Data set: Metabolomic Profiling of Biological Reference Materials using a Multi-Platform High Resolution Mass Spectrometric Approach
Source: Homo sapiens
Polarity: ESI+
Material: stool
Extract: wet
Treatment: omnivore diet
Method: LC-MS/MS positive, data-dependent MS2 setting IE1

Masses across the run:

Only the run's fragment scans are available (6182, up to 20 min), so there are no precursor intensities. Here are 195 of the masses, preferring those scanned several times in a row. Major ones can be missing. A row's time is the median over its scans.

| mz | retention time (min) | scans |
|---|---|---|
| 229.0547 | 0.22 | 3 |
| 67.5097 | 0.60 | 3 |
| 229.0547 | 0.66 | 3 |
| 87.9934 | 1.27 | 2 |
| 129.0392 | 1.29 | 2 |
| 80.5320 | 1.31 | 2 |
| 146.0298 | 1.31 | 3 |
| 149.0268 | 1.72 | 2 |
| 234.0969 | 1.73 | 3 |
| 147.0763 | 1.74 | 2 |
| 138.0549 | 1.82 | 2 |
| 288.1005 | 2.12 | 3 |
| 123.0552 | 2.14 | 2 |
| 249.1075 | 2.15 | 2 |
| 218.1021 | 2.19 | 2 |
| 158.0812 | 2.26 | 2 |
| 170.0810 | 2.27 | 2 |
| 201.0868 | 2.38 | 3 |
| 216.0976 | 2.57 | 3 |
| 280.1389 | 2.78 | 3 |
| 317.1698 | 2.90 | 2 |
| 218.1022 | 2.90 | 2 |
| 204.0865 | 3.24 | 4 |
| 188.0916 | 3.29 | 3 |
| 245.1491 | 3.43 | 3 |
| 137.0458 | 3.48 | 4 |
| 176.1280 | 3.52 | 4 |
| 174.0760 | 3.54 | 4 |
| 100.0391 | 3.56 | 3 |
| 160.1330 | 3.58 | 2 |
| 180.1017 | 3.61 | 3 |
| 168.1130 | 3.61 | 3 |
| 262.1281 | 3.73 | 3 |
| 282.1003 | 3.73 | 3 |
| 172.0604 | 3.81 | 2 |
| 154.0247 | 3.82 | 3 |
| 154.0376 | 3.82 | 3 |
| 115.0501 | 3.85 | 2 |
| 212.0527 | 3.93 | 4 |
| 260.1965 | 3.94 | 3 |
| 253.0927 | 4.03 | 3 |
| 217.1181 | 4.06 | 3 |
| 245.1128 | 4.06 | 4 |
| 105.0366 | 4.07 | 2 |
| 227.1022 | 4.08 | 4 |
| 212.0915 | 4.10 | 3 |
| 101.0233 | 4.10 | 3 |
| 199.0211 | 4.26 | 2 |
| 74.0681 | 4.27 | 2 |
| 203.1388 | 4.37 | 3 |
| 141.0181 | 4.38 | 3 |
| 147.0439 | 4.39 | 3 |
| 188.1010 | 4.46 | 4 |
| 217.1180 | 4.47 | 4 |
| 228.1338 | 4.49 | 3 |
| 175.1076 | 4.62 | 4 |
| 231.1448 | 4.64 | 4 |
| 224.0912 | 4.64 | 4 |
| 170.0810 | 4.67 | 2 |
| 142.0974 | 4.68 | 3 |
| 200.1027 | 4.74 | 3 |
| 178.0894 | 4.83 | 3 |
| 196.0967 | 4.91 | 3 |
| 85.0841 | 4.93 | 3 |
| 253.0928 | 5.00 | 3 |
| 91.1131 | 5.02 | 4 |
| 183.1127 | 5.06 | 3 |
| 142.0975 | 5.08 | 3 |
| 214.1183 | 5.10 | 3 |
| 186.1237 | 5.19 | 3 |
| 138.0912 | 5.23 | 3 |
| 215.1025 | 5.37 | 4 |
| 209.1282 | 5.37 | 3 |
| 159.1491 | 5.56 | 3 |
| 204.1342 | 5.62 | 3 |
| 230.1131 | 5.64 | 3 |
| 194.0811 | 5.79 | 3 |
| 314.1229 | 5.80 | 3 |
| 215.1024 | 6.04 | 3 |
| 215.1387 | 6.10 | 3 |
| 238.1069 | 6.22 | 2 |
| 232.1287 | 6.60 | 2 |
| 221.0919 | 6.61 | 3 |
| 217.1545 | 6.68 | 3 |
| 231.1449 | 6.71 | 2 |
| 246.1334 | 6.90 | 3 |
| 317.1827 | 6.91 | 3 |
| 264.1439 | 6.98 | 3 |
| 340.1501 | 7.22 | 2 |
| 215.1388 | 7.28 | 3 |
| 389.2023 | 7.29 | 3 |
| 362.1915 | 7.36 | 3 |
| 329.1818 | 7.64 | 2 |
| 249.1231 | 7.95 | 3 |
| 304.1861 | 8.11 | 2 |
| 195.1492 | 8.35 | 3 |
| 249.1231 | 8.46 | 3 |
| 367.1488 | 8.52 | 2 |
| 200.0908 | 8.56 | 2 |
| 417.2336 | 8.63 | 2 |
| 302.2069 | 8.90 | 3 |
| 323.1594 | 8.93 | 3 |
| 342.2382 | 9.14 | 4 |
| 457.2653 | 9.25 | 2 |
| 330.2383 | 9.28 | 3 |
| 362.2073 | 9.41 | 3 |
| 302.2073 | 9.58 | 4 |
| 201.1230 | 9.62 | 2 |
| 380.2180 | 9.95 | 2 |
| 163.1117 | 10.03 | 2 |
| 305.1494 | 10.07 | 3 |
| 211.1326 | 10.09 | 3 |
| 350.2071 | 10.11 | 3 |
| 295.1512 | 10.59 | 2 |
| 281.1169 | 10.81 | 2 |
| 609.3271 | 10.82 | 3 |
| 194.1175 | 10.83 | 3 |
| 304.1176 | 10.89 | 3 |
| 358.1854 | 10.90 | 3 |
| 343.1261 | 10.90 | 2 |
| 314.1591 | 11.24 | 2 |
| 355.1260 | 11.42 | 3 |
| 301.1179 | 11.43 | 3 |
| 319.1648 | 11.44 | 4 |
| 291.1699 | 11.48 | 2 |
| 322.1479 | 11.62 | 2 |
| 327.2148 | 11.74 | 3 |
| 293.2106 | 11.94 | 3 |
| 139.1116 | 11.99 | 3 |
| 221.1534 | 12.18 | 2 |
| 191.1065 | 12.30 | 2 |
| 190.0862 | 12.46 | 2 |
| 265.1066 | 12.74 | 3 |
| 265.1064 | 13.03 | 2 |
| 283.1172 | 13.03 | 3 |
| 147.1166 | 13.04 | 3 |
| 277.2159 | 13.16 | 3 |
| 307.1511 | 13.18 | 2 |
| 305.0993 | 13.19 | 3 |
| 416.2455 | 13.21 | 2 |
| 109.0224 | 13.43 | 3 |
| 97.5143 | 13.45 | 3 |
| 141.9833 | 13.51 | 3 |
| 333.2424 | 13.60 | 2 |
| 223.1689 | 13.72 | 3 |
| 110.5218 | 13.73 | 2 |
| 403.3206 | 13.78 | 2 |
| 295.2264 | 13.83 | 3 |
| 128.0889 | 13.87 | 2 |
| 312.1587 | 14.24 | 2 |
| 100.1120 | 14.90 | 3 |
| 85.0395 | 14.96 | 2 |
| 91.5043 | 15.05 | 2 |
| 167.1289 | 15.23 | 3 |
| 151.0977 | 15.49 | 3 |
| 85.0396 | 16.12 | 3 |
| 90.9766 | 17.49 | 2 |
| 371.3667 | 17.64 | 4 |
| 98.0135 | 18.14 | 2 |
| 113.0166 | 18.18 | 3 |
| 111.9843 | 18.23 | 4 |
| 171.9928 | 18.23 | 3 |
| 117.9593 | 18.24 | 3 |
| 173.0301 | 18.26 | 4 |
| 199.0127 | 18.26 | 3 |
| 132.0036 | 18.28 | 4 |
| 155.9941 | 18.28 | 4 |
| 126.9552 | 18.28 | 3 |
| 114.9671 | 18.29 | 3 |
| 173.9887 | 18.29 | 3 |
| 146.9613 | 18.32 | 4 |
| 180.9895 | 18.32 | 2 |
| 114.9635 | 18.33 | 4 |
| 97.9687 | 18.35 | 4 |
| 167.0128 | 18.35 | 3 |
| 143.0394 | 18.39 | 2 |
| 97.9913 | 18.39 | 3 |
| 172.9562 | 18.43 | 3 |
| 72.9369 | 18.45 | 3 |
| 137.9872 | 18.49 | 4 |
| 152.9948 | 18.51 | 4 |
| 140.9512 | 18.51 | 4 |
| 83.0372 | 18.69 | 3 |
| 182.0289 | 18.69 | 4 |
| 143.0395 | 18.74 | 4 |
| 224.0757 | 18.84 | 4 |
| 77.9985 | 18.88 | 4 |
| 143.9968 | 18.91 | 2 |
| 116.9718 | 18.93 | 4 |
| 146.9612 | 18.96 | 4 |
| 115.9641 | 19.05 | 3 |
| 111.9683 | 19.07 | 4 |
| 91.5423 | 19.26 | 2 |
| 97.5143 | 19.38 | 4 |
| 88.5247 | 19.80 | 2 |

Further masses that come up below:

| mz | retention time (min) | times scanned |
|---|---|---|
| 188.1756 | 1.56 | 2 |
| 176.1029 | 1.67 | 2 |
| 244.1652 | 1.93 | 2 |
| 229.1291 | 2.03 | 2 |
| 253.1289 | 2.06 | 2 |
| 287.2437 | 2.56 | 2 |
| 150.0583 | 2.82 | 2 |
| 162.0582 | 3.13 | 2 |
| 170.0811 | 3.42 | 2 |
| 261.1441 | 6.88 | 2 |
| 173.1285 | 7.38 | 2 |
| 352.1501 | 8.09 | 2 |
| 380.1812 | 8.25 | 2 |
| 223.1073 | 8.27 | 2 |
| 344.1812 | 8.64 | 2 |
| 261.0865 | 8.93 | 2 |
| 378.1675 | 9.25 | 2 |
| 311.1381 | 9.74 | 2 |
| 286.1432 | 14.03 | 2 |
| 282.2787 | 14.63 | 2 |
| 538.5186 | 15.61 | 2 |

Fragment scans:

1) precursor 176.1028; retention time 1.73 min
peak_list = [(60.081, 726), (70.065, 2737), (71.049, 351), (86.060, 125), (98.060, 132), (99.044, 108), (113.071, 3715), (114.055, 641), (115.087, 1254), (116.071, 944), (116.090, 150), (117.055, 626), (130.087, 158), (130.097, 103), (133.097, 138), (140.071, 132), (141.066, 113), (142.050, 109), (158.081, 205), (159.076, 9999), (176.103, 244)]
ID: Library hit: Citrulline; C6H13N3O3; [M+H]+; NC(=O)NCCCC(N)C(=O)O. (Organic acids and derivatives / Carboxylic acids and derivatives).
Fragment ions: m/z 176.103 C6H14N3O3+ (precursor) | m/z 159.076 C6H11N2O3+ (NH3 lost) | m/z 141.066 C6H9N2O2+ (H2O + NH3 lost) | m/z 133.097 C5H13N2O2+ (HNCO lost) | m/z 130.097 C5H12N3O+ (CH2O2 lost) | m/z 116.071 C5H10NO2+ from *CCCC(N)C(=O)O | m/z 115.087 C5H11N2O+ (CH3NO2 lost) | m/z 114.055 C5H8NO2+ (CH6N2O lost) | m/z 113.071 C5H9N2O+ (CH5NO2 lost) | m/z 86.060 C4H8NO+ (C2H6N2O2 lost) | m/z 70.065 C4H8N+

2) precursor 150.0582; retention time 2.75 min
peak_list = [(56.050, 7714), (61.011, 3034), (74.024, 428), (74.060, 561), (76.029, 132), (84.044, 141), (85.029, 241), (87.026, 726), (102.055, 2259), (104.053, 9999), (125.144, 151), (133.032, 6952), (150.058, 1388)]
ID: [M+H]+ of Methionine (C5H11NO2S); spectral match. CSCCC(N)C(=O)O. Class: Organic acids and derivatives / Carboxylic acids and derivatives.
Fragment ions: m/z 150.058 C5H12NO2S+ (precursor) | m/z 133.032 C5H9O2S+ (NH3 lost) | m/z 104.053 C4H10NS+ (CH2O2 lost) | m/z 102.055 C4H8NO2+ (CH4S lost) | m/z 87.026 C4H7S+ (CH5NO2 lost) | m/z 85.029 C4H5O2+ | m/z 84.044 C4H6NO+ | m/z 74.060 C3H8NO+ (C2H4OS lost) | m/z 74.024 C2H4NO2+ (C3H8S lost) | m/z 61.011 C2H5S+ (C3H7NO2 lost) | m/z 56.050 C3H6N+ (C2H6O2S lost)

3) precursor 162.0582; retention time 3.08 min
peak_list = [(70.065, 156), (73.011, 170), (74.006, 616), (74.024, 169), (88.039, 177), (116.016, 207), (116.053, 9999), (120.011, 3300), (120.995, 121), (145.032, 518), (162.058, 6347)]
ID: Tentatively S-allyl-L-cysteine, C=CCSCC(N)C(=O)O (C6H11NO2S, [M+H]+). (p = 0.58). Likely class: Carboxylic acids and derivatives.
Candidates for C6H11NO2S [M+H]+, with the chance of each: S-allyl-L-cysteine, C=CCSCC(N)C(=O)O, p=58% | 6-methylthiomorpholine-3-carboxylic acid, CC1CNC(C(=O)O)CS1, p=5% | 5-methylthiomorpholine-3-carboxylic acid, CC1CSCC(C(=O)O)N1, p=3% | none of these, p=34%
Fragment ions: m/z 162.058 C6H12NO2S+ (precursor) | m/z 145.032 C6H9O2S+ (NH3 lost) | m/z 120.011 C3H6NO2S+ (C3H6 lost) | m/z 116.053 C5H10NS+ (CH2O2 lost) | m/z 74.006 C2H4NS+ (C4H8O2 lost)

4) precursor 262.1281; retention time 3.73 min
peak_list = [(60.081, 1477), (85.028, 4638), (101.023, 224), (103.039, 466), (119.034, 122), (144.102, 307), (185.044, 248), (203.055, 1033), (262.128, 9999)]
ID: C11H19NO6, seen as [M+H]+: CAR 4:1;O2. Compound class: acylcarnitine.
Fragment ions: m/z 262.128 C11H20NO6+ (precursor) | m/z 203.055 C8H11O6+ (C3H9N lost) | m/z 185.044 C8H9O5+ | m/z 144.102 C7H14NO2+ | m/z 103.039 C4H7O3+ | m/z 101.023 C4H5O3+ | m/z 85.028 C4H5O2+ | m/z 60.081 C3H10N+

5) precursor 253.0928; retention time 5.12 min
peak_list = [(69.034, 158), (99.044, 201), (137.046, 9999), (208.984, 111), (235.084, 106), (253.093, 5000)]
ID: Tentatively Deoxyinosine, O=c1[nH]cnc2c1ncn2C1CC(O)C(CO)O1 or a related isomer (C10H12N4O4, [M+H]+). (p = 0.53).
Candidates for C10H12N4O4 [M+H]+, with the chance of each: Deoxyinosine, O=c1[nH]cnc2c1ncn2C1CC(O)C(CO)O1, p=18% | O=c1[nH]cnc2c1ncn2C1COC(CO)C1O, p=3% | none of these, p=79%
Fragment ions: m/z 253.093 C10H13N4O4+ (precursor) | m/z 137.046 C5H5N4O+

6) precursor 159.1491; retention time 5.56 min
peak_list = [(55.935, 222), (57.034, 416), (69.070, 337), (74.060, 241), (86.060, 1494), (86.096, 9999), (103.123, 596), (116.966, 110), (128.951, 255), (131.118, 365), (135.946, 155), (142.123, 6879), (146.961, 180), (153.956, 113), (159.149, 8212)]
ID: [M+H]+, C8H18N2O, CCC(=O)NCCCCCN, C3:0 Cadaverine [level 2].
Fragment ions: m/z 159.149 C8H19N2O+ (precursor) | m/z 142.123 C8H16NO+ (NH3 lost) | m/z 103.123 C5H15N2+ from *NCCCCCN | m/z 86.096 C5H12N+ from *CCCCCN | m/z 86.060 C4H8NO+ from *CNC(=O)CC | m/z 74.060 C3H8NO+ (C5H11N lost) | m/z 69.070 C5H9+ (C3H10N2O lost) | m/z 57.034 C3H5O+

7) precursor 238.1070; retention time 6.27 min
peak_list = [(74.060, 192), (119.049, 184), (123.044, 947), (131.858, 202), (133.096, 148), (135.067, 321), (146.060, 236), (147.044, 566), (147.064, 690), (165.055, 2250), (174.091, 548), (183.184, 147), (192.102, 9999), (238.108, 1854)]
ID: Tentatively 3-(4-hydroxyphenyl)-2-(2-oxopropylamino)propanoic acid, CC(=O)CNC(Cc1ccc(O)cc1)C(=O)O (C12H15NO4, [M+H]+). (p = 0.58). Likely class: Carboxylic acids and derivatives.
Candidates for C12H15NO4 [M+H]+, with the chance of each: 3-(4-hydroxyphenyl)-2-(2-oxopropylamino)propanoic acid, CC(=O)CNC(Cc1ccc(O)cc1)C(=O)O, p=58% | none of these, p=42%
Fragment ions: m/z 238.108 C12H16NO4+ (precursor) | m/z 192.102 C11H14NO2+ (CH2O2 lost) | m/z 174.091 C11H12NO+ (CH2O2 + H2O lost) | m/z 165.055 C9H9O3+ (C3H7NO lost) | m/z 147.044 C9H7O2+ (C3H9NO2 lost) | m/z 123.044 C7H7O2+

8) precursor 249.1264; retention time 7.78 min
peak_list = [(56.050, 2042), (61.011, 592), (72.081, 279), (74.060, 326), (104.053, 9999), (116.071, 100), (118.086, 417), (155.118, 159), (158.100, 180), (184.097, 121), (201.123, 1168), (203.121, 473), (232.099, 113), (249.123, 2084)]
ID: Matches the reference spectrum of met-val. Formula C10H20N2O3S, ion [M+H]+, structure CSCCC(N)C(=O)NC(C(=O)O)C(C)C. Compound class: Carboxylic acids and derivatives.
Fragment ions: m/z 203.121 C9H19N2OS+ (CH2O2 lost) | m/z 201.123 C9H17N2O3+ (CH4S lost) | m/z 184.097 C9H14NO3+ | m/z 158.100 C8H16NS+ (C2H5NO3 lost) | m/z 155.118 C8H15N2O+ (C2H6O2S lost) | m/z 118.086 C5H12NO2+ from *NC(C(=O)O)C(C)C | m/z 116.071 C5H10NO2+ from *NC(C(=O)O)C(C)C | m/z 104.053 C4H10NS+ from *C(N)CCSC | m/z 74.060 C3H8NO+ | m/z 72.081 C4H10N+ valine immonium | m/z 61.011 C2H5S+ | m/z 56.050 C3H6N+

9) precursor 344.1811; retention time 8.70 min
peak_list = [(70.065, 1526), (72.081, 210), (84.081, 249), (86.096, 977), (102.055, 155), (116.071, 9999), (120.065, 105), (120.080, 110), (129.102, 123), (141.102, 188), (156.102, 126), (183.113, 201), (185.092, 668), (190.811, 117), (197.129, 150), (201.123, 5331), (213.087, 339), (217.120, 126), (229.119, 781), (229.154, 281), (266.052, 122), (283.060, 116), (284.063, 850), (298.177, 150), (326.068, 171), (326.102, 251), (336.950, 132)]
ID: Tentatively Asp-Ile-Pro, CCC(C)C(NC(=O)C(N)CC(=O)O)C(=O)N1CCCC1C(=O)O or a related isomer (C15H25N3O6, [M+H]+). (p = 0.57). Likely class: Carboxylic acids and derivatives.
Fragment ions: m/z 229.119 C10H17N2O4+ | m/z 201.123 C9H17N2O3+ | m/z 185.092 C8H13N2O3+ | m/z 116.071 C5H10NO2+ | m/z 86.096 C5H12N+ | m/z 70.065 C4H8N+

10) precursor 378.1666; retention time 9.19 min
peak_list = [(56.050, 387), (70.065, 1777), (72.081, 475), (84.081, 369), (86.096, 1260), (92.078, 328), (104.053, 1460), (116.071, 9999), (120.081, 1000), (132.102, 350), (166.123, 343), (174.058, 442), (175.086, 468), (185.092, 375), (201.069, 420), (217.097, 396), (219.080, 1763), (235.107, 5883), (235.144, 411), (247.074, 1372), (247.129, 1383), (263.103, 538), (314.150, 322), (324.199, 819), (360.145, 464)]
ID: Likely Asp-Phe-Pro, NC(CC(=O)O)C(=O)NC(Cc1ccccc1)C(=O)N1CCCC1C(=O)O or a close isomer (C18H23N3O6, [M+H]+). (p = 0.70). Likely class: Carboxylic acids and derivatives.
Fragment ions: m/z 263.103 C13H15N2O4+ | m/z 247.129 C10H19N2O5+ | m/z 247.074 C15H9N3O+• | m/z 235.144 C13H19N2O2+ | m/z 235.107 C12H15N2O3+ | m/z 219.080 C16H11O+ | m/z 201.069 C16H9+ | m/z 175.086 C10H11N2O+ | m/z 120.081 C8H10N+ | m/z 116.071 C5H10NO2+ | m/z 86.096 C5H12N+ | m/z 72.081 C4H10N+ | m/z 70.065 C4H8N+

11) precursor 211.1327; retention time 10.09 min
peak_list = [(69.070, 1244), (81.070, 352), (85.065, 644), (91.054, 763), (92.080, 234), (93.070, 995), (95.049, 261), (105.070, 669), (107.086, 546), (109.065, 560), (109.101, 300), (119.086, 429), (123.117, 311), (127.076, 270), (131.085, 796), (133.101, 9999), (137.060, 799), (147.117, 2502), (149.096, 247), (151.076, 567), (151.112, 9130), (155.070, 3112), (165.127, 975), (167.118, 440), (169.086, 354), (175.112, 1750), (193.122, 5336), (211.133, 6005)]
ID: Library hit: Jasmonic acid; C12H18O3; [M+H]+; CCC=CCC1C(=O)CCC1CC(=O)O. Compound class: Fatty Acyls.
Fragment ions: m/z 211.133 C12H19O3+ (precursor) | m/z 193.122 C12H17O2+ (H2O lost) | m/z 175.112 C12H15O+ (2 H2O lost) | m/z 169.086 C9H13O3+ (C3H6 lost) | m/z 165.127 C11H17O+ (CH2O2 lost) | m/z 155.070 C8H11O3+ from *CC1C(=O)CCC1CC(=O)O | m/z 151.112 C10H15O+ from *C1CCC(=O)C1CC=CCC | m/z 151.076 C9H11O2+ (C3H8O lost) | m/z 149.096 C10H13O+ (C2H6O2 lost) | m/z 147.117 C11H15+ (CH2O2 + H2O lost) | m/z 137.060 C8H9O2+ (C4H10O lost) | m/z 133.101 C10H13+ (C2H6O3 lost) | m/z 131.085 C10H11+ | m/z 127.076 C7H11O2+ (C5H8O lost) | m/z 123.117 C9H15+ (C3H4O3 lost) | m/z 119.086 C9H11+ (C3H8O3 lost) | m/z 109.101 C8H13+ | m/z 109.065 C7H9O+ | m/z 107.086 C8H11+ | m/z 105.070 C8H9+ | m/z 95.049 C6H7O+ | m/z 93.070 C7H9+ | m/z 91.054 C7H7+ | m/z 85.065 C5H9O+ | m/z 81.070 C6H9+ | m/z 69.070 C5H9+ from *CC=CCC

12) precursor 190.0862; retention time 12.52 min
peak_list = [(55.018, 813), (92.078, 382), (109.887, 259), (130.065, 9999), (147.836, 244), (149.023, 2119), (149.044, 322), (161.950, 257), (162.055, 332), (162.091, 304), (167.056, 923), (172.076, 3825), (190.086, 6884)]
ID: Tentatively Indole-3-propionic acid, O=C(O)CCc1c[nH]c2ccccc12 or a related isomer (C11H11NO2, [M+H]+). (p = 0.60). Likely class: Indoles and derivatives.
Candidates for C11H11NO2 [M+H]+, with the chance of each: Indole-3-propionic acid, O=C(O)CCc1c[nH]c2ccccc12, p=39% | none of these, p=61%
Fragment ions: m/z 190.086 C11H12NO2+ (precursor) | m/z 172.076 C11H10NO+ (H2O lost) | m/z 130.065 C9H8N+ (C2H4O2 lost) | m/z 55.018 C3H3O+

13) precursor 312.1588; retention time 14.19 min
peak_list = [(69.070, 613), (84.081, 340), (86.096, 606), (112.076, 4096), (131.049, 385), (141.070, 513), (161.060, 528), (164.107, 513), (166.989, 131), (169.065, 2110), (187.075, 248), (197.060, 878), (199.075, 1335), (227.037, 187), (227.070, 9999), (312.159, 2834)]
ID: Likely Piperettine, O=C(C=CC=CC=Cc1ccc2c(c1)OCO2)N1CCCCC1 (C19H21NO3, [M+H]+). (p = 0.72). Likely class: Benzodioxoles.
Candidates for C19H21NO3 [M+H]+, with the chance of each: Piperettine, O=C(C=CC=CC=Cc1ccc2c(c1)OCO2)N1CCCCC1, p=72% | none of these, p=28%
Fragment ions: m/z 312.159 C19H22NO3+ (precursor) | m/z 227.070 C14H11O3+ from *C(=O)C=CC=CC=Cc1ccc2c(c1)OCO2 | m/z 199.075 C13H11O2+ from *C=CC=CC=Cc1ccc2c(c1)OCO2 | m/z 197.060 C13H9O2+ | m/z 169.065 C12H9O+ | m/z 164.107 C10H14NO+ from *C=CC=CC(=O)N1CCCCC1 | m/z 161.060 C10H9O2+ | m/z 141.070 C11H9+ | m/z 112.076 C6H10NO+ from *C(=O)N1CCCCC1 | m/z 86.096 C5H12N+ from *N1CCCCC1 | m/z 69.070 C5H9+

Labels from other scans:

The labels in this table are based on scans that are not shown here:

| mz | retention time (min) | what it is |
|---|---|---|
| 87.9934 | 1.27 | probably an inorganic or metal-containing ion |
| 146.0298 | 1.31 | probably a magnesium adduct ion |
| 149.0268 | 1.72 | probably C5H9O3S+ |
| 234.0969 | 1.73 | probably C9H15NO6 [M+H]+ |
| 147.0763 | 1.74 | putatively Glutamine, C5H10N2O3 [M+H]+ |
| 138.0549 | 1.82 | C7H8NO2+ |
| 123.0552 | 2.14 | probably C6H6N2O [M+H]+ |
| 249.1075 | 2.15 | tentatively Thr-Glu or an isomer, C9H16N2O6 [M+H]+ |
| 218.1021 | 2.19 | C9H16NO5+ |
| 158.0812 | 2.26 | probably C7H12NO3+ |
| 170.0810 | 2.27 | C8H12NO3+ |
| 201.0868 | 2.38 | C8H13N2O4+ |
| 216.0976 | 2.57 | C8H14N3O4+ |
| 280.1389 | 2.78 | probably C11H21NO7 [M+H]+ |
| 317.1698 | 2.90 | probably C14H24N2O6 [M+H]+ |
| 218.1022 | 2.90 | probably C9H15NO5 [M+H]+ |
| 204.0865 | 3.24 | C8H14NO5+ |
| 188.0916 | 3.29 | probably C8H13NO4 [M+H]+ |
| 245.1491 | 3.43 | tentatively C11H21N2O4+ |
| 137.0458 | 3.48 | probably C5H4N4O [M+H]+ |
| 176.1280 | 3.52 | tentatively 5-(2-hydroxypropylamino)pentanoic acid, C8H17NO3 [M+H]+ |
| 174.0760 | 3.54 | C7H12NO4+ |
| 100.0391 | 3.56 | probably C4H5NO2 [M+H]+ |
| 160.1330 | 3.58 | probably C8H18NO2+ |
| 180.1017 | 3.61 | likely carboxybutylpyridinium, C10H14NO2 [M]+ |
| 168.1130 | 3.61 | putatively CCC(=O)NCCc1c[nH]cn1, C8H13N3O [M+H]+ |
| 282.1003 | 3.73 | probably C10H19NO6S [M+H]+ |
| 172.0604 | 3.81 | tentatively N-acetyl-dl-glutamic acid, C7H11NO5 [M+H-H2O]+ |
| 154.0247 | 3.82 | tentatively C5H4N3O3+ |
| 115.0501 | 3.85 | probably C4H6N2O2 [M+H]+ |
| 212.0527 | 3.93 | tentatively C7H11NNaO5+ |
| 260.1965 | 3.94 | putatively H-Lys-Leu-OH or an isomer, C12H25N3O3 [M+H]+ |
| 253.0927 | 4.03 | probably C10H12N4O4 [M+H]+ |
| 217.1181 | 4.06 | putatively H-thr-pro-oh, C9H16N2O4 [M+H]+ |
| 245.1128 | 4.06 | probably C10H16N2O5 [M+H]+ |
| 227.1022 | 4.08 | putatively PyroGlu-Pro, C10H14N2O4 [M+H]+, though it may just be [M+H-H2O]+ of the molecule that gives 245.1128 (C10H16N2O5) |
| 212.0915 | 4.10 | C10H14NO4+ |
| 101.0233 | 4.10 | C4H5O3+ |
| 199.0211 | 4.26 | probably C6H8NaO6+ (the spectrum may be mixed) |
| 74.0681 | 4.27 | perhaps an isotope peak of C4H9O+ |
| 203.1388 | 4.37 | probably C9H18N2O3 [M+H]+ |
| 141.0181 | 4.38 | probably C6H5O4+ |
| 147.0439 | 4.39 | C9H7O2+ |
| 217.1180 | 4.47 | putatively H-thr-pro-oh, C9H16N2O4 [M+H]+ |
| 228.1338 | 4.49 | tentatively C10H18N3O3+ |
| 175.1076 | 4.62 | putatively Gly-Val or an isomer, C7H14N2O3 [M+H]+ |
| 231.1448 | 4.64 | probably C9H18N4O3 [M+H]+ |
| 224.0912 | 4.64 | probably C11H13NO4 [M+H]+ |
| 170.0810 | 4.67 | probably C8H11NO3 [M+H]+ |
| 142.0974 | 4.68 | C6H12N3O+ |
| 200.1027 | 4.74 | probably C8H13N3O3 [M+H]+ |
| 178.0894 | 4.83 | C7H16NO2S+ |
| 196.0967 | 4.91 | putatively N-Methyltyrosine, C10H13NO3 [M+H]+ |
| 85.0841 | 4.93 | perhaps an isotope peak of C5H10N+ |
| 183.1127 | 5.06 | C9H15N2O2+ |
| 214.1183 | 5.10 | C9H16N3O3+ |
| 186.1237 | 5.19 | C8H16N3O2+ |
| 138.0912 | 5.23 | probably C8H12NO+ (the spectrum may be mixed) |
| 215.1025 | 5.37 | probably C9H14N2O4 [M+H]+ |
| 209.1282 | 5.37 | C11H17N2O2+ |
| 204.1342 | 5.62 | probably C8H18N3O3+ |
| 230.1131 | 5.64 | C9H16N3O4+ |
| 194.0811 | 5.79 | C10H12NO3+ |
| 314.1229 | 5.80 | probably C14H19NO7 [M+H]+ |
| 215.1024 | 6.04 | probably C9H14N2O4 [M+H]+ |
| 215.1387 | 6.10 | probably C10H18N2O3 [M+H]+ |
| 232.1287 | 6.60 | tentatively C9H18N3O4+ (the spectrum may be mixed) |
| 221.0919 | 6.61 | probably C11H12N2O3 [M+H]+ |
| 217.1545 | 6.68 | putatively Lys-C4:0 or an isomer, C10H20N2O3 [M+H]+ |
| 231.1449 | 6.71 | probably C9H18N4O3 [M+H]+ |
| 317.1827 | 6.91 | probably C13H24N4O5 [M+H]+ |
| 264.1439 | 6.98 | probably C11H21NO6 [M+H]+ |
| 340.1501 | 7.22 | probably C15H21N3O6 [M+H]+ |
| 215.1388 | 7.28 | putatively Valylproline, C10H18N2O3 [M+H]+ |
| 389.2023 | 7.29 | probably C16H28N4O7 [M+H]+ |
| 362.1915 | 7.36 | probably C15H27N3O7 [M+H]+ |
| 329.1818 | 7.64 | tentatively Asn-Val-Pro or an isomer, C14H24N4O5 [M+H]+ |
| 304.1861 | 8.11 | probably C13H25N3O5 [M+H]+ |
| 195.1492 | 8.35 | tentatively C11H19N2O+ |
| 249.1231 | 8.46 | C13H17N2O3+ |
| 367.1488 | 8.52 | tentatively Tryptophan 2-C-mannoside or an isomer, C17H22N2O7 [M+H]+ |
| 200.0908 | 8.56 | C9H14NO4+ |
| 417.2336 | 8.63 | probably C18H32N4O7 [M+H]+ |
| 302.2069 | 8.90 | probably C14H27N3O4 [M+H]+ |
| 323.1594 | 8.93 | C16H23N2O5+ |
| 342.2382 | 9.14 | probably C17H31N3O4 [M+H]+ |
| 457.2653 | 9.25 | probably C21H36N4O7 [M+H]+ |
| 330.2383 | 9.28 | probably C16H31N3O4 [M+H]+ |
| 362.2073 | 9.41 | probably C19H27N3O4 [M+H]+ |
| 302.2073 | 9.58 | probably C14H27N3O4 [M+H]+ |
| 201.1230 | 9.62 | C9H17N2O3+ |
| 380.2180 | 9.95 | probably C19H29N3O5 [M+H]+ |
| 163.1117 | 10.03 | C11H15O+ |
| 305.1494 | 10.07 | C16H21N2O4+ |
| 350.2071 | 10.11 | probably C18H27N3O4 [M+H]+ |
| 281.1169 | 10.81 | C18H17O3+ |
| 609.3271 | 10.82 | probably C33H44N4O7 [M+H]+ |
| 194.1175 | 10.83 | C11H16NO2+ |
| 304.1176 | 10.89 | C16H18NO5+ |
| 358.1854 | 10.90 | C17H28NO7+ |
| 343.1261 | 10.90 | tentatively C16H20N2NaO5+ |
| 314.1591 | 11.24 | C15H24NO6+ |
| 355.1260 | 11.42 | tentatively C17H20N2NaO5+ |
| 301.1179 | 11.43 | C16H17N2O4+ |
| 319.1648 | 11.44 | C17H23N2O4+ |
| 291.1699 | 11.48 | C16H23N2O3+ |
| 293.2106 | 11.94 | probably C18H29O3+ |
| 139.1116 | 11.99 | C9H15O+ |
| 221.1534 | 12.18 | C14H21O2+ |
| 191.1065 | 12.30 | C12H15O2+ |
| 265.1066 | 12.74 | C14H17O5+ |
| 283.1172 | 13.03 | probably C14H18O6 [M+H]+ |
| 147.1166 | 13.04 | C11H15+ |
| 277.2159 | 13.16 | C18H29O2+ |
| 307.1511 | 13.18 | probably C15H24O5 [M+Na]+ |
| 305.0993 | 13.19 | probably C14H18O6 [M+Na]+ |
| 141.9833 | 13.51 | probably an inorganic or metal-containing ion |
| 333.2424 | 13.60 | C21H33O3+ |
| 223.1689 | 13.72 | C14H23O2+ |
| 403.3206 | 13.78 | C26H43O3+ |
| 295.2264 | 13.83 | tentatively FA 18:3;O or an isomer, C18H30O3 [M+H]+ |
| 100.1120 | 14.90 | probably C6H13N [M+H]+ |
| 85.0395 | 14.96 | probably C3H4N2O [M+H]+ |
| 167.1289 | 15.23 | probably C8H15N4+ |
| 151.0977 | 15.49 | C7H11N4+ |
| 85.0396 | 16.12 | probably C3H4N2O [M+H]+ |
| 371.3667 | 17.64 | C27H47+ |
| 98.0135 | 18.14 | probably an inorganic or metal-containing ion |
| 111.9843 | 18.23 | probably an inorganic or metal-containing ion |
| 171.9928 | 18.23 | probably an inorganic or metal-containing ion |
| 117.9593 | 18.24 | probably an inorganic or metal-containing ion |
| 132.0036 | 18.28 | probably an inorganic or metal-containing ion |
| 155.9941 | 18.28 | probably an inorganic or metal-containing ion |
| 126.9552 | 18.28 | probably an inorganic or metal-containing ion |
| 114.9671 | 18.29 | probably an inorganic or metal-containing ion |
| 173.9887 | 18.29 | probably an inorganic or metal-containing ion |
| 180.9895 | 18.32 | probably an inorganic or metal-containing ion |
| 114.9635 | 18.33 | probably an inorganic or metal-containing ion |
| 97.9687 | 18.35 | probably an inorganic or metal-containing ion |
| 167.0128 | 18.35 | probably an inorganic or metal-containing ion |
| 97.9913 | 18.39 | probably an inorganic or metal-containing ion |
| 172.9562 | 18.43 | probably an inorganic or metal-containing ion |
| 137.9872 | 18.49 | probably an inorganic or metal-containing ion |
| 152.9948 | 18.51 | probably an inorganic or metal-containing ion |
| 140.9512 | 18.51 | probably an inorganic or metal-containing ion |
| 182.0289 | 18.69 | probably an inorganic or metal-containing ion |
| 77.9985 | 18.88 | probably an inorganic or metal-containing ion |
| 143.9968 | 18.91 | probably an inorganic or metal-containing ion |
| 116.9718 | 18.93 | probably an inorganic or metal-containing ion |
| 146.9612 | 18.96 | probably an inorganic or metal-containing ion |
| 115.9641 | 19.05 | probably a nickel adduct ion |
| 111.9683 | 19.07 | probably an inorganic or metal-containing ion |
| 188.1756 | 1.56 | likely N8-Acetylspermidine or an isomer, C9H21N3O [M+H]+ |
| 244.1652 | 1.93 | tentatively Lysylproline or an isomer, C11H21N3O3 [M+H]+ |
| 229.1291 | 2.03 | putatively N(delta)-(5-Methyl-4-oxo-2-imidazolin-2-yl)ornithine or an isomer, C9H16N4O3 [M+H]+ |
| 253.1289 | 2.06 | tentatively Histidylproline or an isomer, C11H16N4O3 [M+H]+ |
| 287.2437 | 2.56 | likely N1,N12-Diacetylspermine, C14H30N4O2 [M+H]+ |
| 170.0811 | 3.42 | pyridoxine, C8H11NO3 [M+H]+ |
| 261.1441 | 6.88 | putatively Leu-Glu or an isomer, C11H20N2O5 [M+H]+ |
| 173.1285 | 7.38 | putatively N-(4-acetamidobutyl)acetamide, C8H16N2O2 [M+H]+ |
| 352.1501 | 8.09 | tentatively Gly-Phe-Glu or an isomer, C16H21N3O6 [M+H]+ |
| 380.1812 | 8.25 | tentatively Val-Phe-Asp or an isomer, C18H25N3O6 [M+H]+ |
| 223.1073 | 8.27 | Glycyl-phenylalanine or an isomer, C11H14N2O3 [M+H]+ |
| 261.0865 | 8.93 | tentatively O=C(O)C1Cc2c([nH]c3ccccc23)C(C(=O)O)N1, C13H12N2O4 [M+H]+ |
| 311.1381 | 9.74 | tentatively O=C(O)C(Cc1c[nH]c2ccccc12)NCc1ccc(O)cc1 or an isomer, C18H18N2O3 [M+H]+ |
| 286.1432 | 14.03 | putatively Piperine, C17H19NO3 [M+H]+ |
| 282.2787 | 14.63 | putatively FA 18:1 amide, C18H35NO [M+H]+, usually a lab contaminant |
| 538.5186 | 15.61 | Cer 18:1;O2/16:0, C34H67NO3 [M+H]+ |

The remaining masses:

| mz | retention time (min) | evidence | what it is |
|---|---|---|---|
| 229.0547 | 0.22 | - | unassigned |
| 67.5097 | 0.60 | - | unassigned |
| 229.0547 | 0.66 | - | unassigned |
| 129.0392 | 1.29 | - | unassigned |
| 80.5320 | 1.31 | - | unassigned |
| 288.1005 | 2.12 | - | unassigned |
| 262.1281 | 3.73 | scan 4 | putatively CAR 4:1;O2, C11H19NO6 [M+H]+ |
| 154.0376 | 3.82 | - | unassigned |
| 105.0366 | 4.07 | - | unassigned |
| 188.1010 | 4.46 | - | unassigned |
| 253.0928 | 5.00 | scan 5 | tentatively Deoxyinosine or an isomer, C10H12N4O4 [M+H]+ |
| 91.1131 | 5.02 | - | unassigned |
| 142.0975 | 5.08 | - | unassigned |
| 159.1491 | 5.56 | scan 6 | putatively C3:0 Cadaverine, C8H18N2O [M+H]+ |
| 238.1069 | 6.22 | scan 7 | tentatively 3-(4-hydroxyphenyl)-2-(2-oxopropylamino)propanoic acid, C12H15NO4 [M+H]+ |
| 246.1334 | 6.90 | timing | probably [M+H-H2O]+ of the molecule that gives 264.1439 (C11H21NO6) |
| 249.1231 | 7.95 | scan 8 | putatively met-val, C10H20N2O3S [M+H]+ |
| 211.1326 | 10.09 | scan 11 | putatively Jasmonic acid, C12H18O3 [M+H]+ |
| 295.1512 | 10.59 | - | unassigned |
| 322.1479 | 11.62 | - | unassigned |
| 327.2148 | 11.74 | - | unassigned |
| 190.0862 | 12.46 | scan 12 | tentatively Indole-3-propionic acid or an isomer, C11H11NO2 [M+H]+ |
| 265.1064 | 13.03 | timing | probably [M+H-H2O]+ of the molecule that gives 283.1172 (C14H18O6) |
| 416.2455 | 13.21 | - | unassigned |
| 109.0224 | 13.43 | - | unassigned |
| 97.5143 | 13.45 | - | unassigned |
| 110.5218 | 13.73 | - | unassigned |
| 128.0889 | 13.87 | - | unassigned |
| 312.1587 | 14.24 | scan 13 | likely Piperettine, C19H21NO3 [M+H]+ |
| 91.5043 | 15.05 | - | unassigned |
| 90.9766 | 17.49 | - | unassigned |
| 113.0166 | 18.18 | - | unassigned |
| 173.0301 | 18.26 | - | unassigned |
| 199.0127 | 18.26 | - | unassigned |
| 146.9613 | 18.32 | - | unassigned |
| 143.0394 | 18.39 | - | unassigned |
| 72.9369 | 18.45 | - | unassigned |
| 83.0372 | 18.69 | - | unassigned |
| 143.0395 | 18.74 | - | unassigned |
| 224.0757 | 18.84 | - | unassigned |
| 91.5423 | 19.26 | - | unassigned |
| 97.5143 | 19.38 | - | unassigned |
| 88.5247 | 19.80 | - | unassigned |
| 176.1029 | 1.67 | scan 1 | putatively Citrulline, C6H13N3O3 [M+H]+ |
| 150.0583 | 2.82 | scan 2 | putatively Methionine, C5H11NO2S [M+H]+ |
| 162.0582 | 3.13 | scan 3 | tentatively S-allyl-L-cysteine, C6H11NO2S [M+H]+ |
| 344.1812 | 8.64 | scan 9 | tentatively Asp-Ile-Pro or an isomer, C15H25N3O6 [M+H]+ |
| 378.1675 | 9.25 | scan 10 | likely Asp-Phe-Pro or an isomer, C18H23N3O6 [M+H]+ |

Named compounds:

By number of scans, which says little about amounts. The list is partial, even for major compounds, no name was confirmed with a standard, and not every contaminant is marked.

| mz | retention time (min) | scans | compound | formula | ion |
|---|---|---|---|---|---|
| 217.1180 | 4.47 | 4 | putatively H-thr-pro-oh | C9H16N2O4 | [M+H]+ |
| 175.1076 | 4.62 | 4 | putatively Gly-Val or an isomer | C7H14N2O3 | [M+H]+ |
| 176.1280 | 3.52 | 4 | tentatively 5-(2-hydroxypropylamino)pentanoic acid | C8H17NO3 | [M+H]+ |
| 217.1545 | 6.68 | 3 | putatively Lys-C4:0 or an isomer | C10H20N2O3 | [M+H]+ |
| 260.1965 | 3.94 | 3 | putatively H-Lys-Leu-OH or an isomer | C12H25N3O3 | [M+H]+ |
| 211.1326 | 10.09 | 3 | putatively Jasmonic acid | C12H18O3 | [M+H]+ |
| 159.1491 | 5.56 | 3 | putatively C3:0 Cadaverine | C8H18N2O | [M+H]+ |
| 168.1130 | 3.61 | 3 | putatively CCC(=O)NCCc1c[nH]cn1 | C8H13N3O | [M+H]+ |
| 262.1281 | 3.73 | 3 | putatively CAR 4:1;O2 | C11H19NO6 | [M+H]+ |
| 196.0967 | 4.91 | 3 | putatively N-Methyltyrosine | C10H13NO3 | [M+H]+ |
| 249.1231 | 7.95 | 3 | putatively met-val | C10H20N2O3S | [M+H]+ |
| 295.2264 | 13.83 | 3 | tentatively FA 18:3;O or an isomer | C18H30O3 | [M+H]+ |
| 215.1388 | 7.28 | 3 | putatively Valylproline | C10H18N2O3 | [M+H]+ |
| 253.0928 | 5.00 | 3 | tentatively Deoxyinosine or an isomer | C10H12N4O4 | [M+H]+ |
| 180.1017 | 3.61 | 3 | likely carboxybutylpyridinium | C10H14NO2 | [M]+ |
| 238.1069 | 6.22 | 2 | tentatively 3-(4-hydroxyphenyl)-2-(2-oxopropylamino)propanoic acid | C12H15NO4 | [M+H]+ |
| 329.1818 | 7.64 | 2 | tentatively Asn-Val-Pro or an isomer | C14H24N4O5 | [M+H]+ |
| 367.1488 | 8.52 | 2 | tentatively Tryptophan 2-C-mannoside or an isomer | C17H22N2O7 | [M+H]+ |
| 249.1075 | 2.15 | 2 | tentatively Thr-Glu or an isomer | C9H16N2O6 | [M+H]+ |
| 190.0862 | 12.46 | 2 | tentatively Indole-3-propionic acid or an isomer | C11H11NO2 | [M+H]+ |
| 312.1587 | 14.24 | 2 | likely Piperettine | C19H21NO3 | [M+H]+ |
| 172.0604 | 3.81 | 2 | tentatively N-acetyl-dl-glutamic acid | C7H11NO5 | [M+H-H2O]+ |
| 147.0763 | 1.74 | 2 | putatively Glutamine | C5H10N2O3 | [M+H]+ |
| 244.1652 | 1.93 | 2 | tentatively Lysylproline or an isomer | C11H21N3O3 | [M+H]+ |
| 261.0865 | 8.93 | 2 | tentatively O=C(O)C1Cc2c([nH]c3ccccc23)C(C(=O)O)N1 | C13H12N2O4 | [M+H]+ |
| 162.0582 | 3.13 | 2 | tentatively S-allyl-L-cysteine | C6H11NO2S | [M+H]+ |
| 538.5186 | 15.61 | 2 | Cer 18:1;O2/16:0 | C34H67NO3 | [M+H]+ |
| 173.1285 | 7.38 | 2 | putatively N-(4-acetamidobutyl)acetamide | C8H16N2O2 | [M+H]+ |
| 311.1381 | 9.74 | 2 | tentatively O=C(O)C(Cc1c[nH]c2ccccc12)NCc1ccc(O)cc1 or an isomer | C18H18N2O3 | [M+H]+ |
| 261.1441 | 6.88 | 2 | putatively Leu-Glu or an isomer | C11H20N2O5 | [M+H]+ |
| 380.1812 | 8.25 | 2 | tentatively Val-Phe-Asp or an isomer | C18H25N3O6 | [M+H]+ |
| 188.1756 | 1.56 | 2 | likely N8-Acetylspermidine or an isomer | C9H21N3O | [M+H]+ |
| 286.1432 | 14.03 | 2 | putatively Piperine | C17H19NO3 | [M+H]+ |
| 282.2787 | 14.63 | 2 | putatively FA 18:1 amide, usually a lab contaminant | C18H35NO | [M+H]+ |
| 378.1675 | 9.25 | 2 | likely Asp-Phe-Pro or an isomer | C18H23N3O6 | [M+H]+ |
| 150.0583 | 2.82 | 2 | putatively Methionine | C5H11NO2S | [M+H]+ |
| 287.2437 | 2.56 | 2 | likely N1,N12-Diacetylspermine | C14H30N4O2 | [M+H]+ |
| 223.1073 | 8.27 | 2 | Glycyl-phenylalanine or an isomer | C11H14N2O3 | [M+H]+ |
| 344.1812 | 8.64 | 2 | tentatively Asp-Ile-Pro or an isomer | C15H25N3O6 | [M+H]+ |
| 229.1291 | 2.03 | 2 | putatively N(delta)-(5-Methyl-4-oxo-2-imidazolin-2-yl)ornithine or an isomer | C9H16N4O3 | [M+H]+ |
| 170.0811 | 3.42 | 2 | pyridoxine | C8H11NO3 | [M+H]+ |
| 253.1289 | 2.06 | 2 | tentatively Histidylproline or an isomer | C11H16N4O3 | [M+H]+ |
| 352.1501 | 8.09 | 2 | tentatively Gly-Phe-Glu or an isomer | C16H21N3O6 | [M+H]+ |
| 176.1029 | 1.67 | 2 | putatively Citrulline | C6H13N3O3 | [M+H]+ |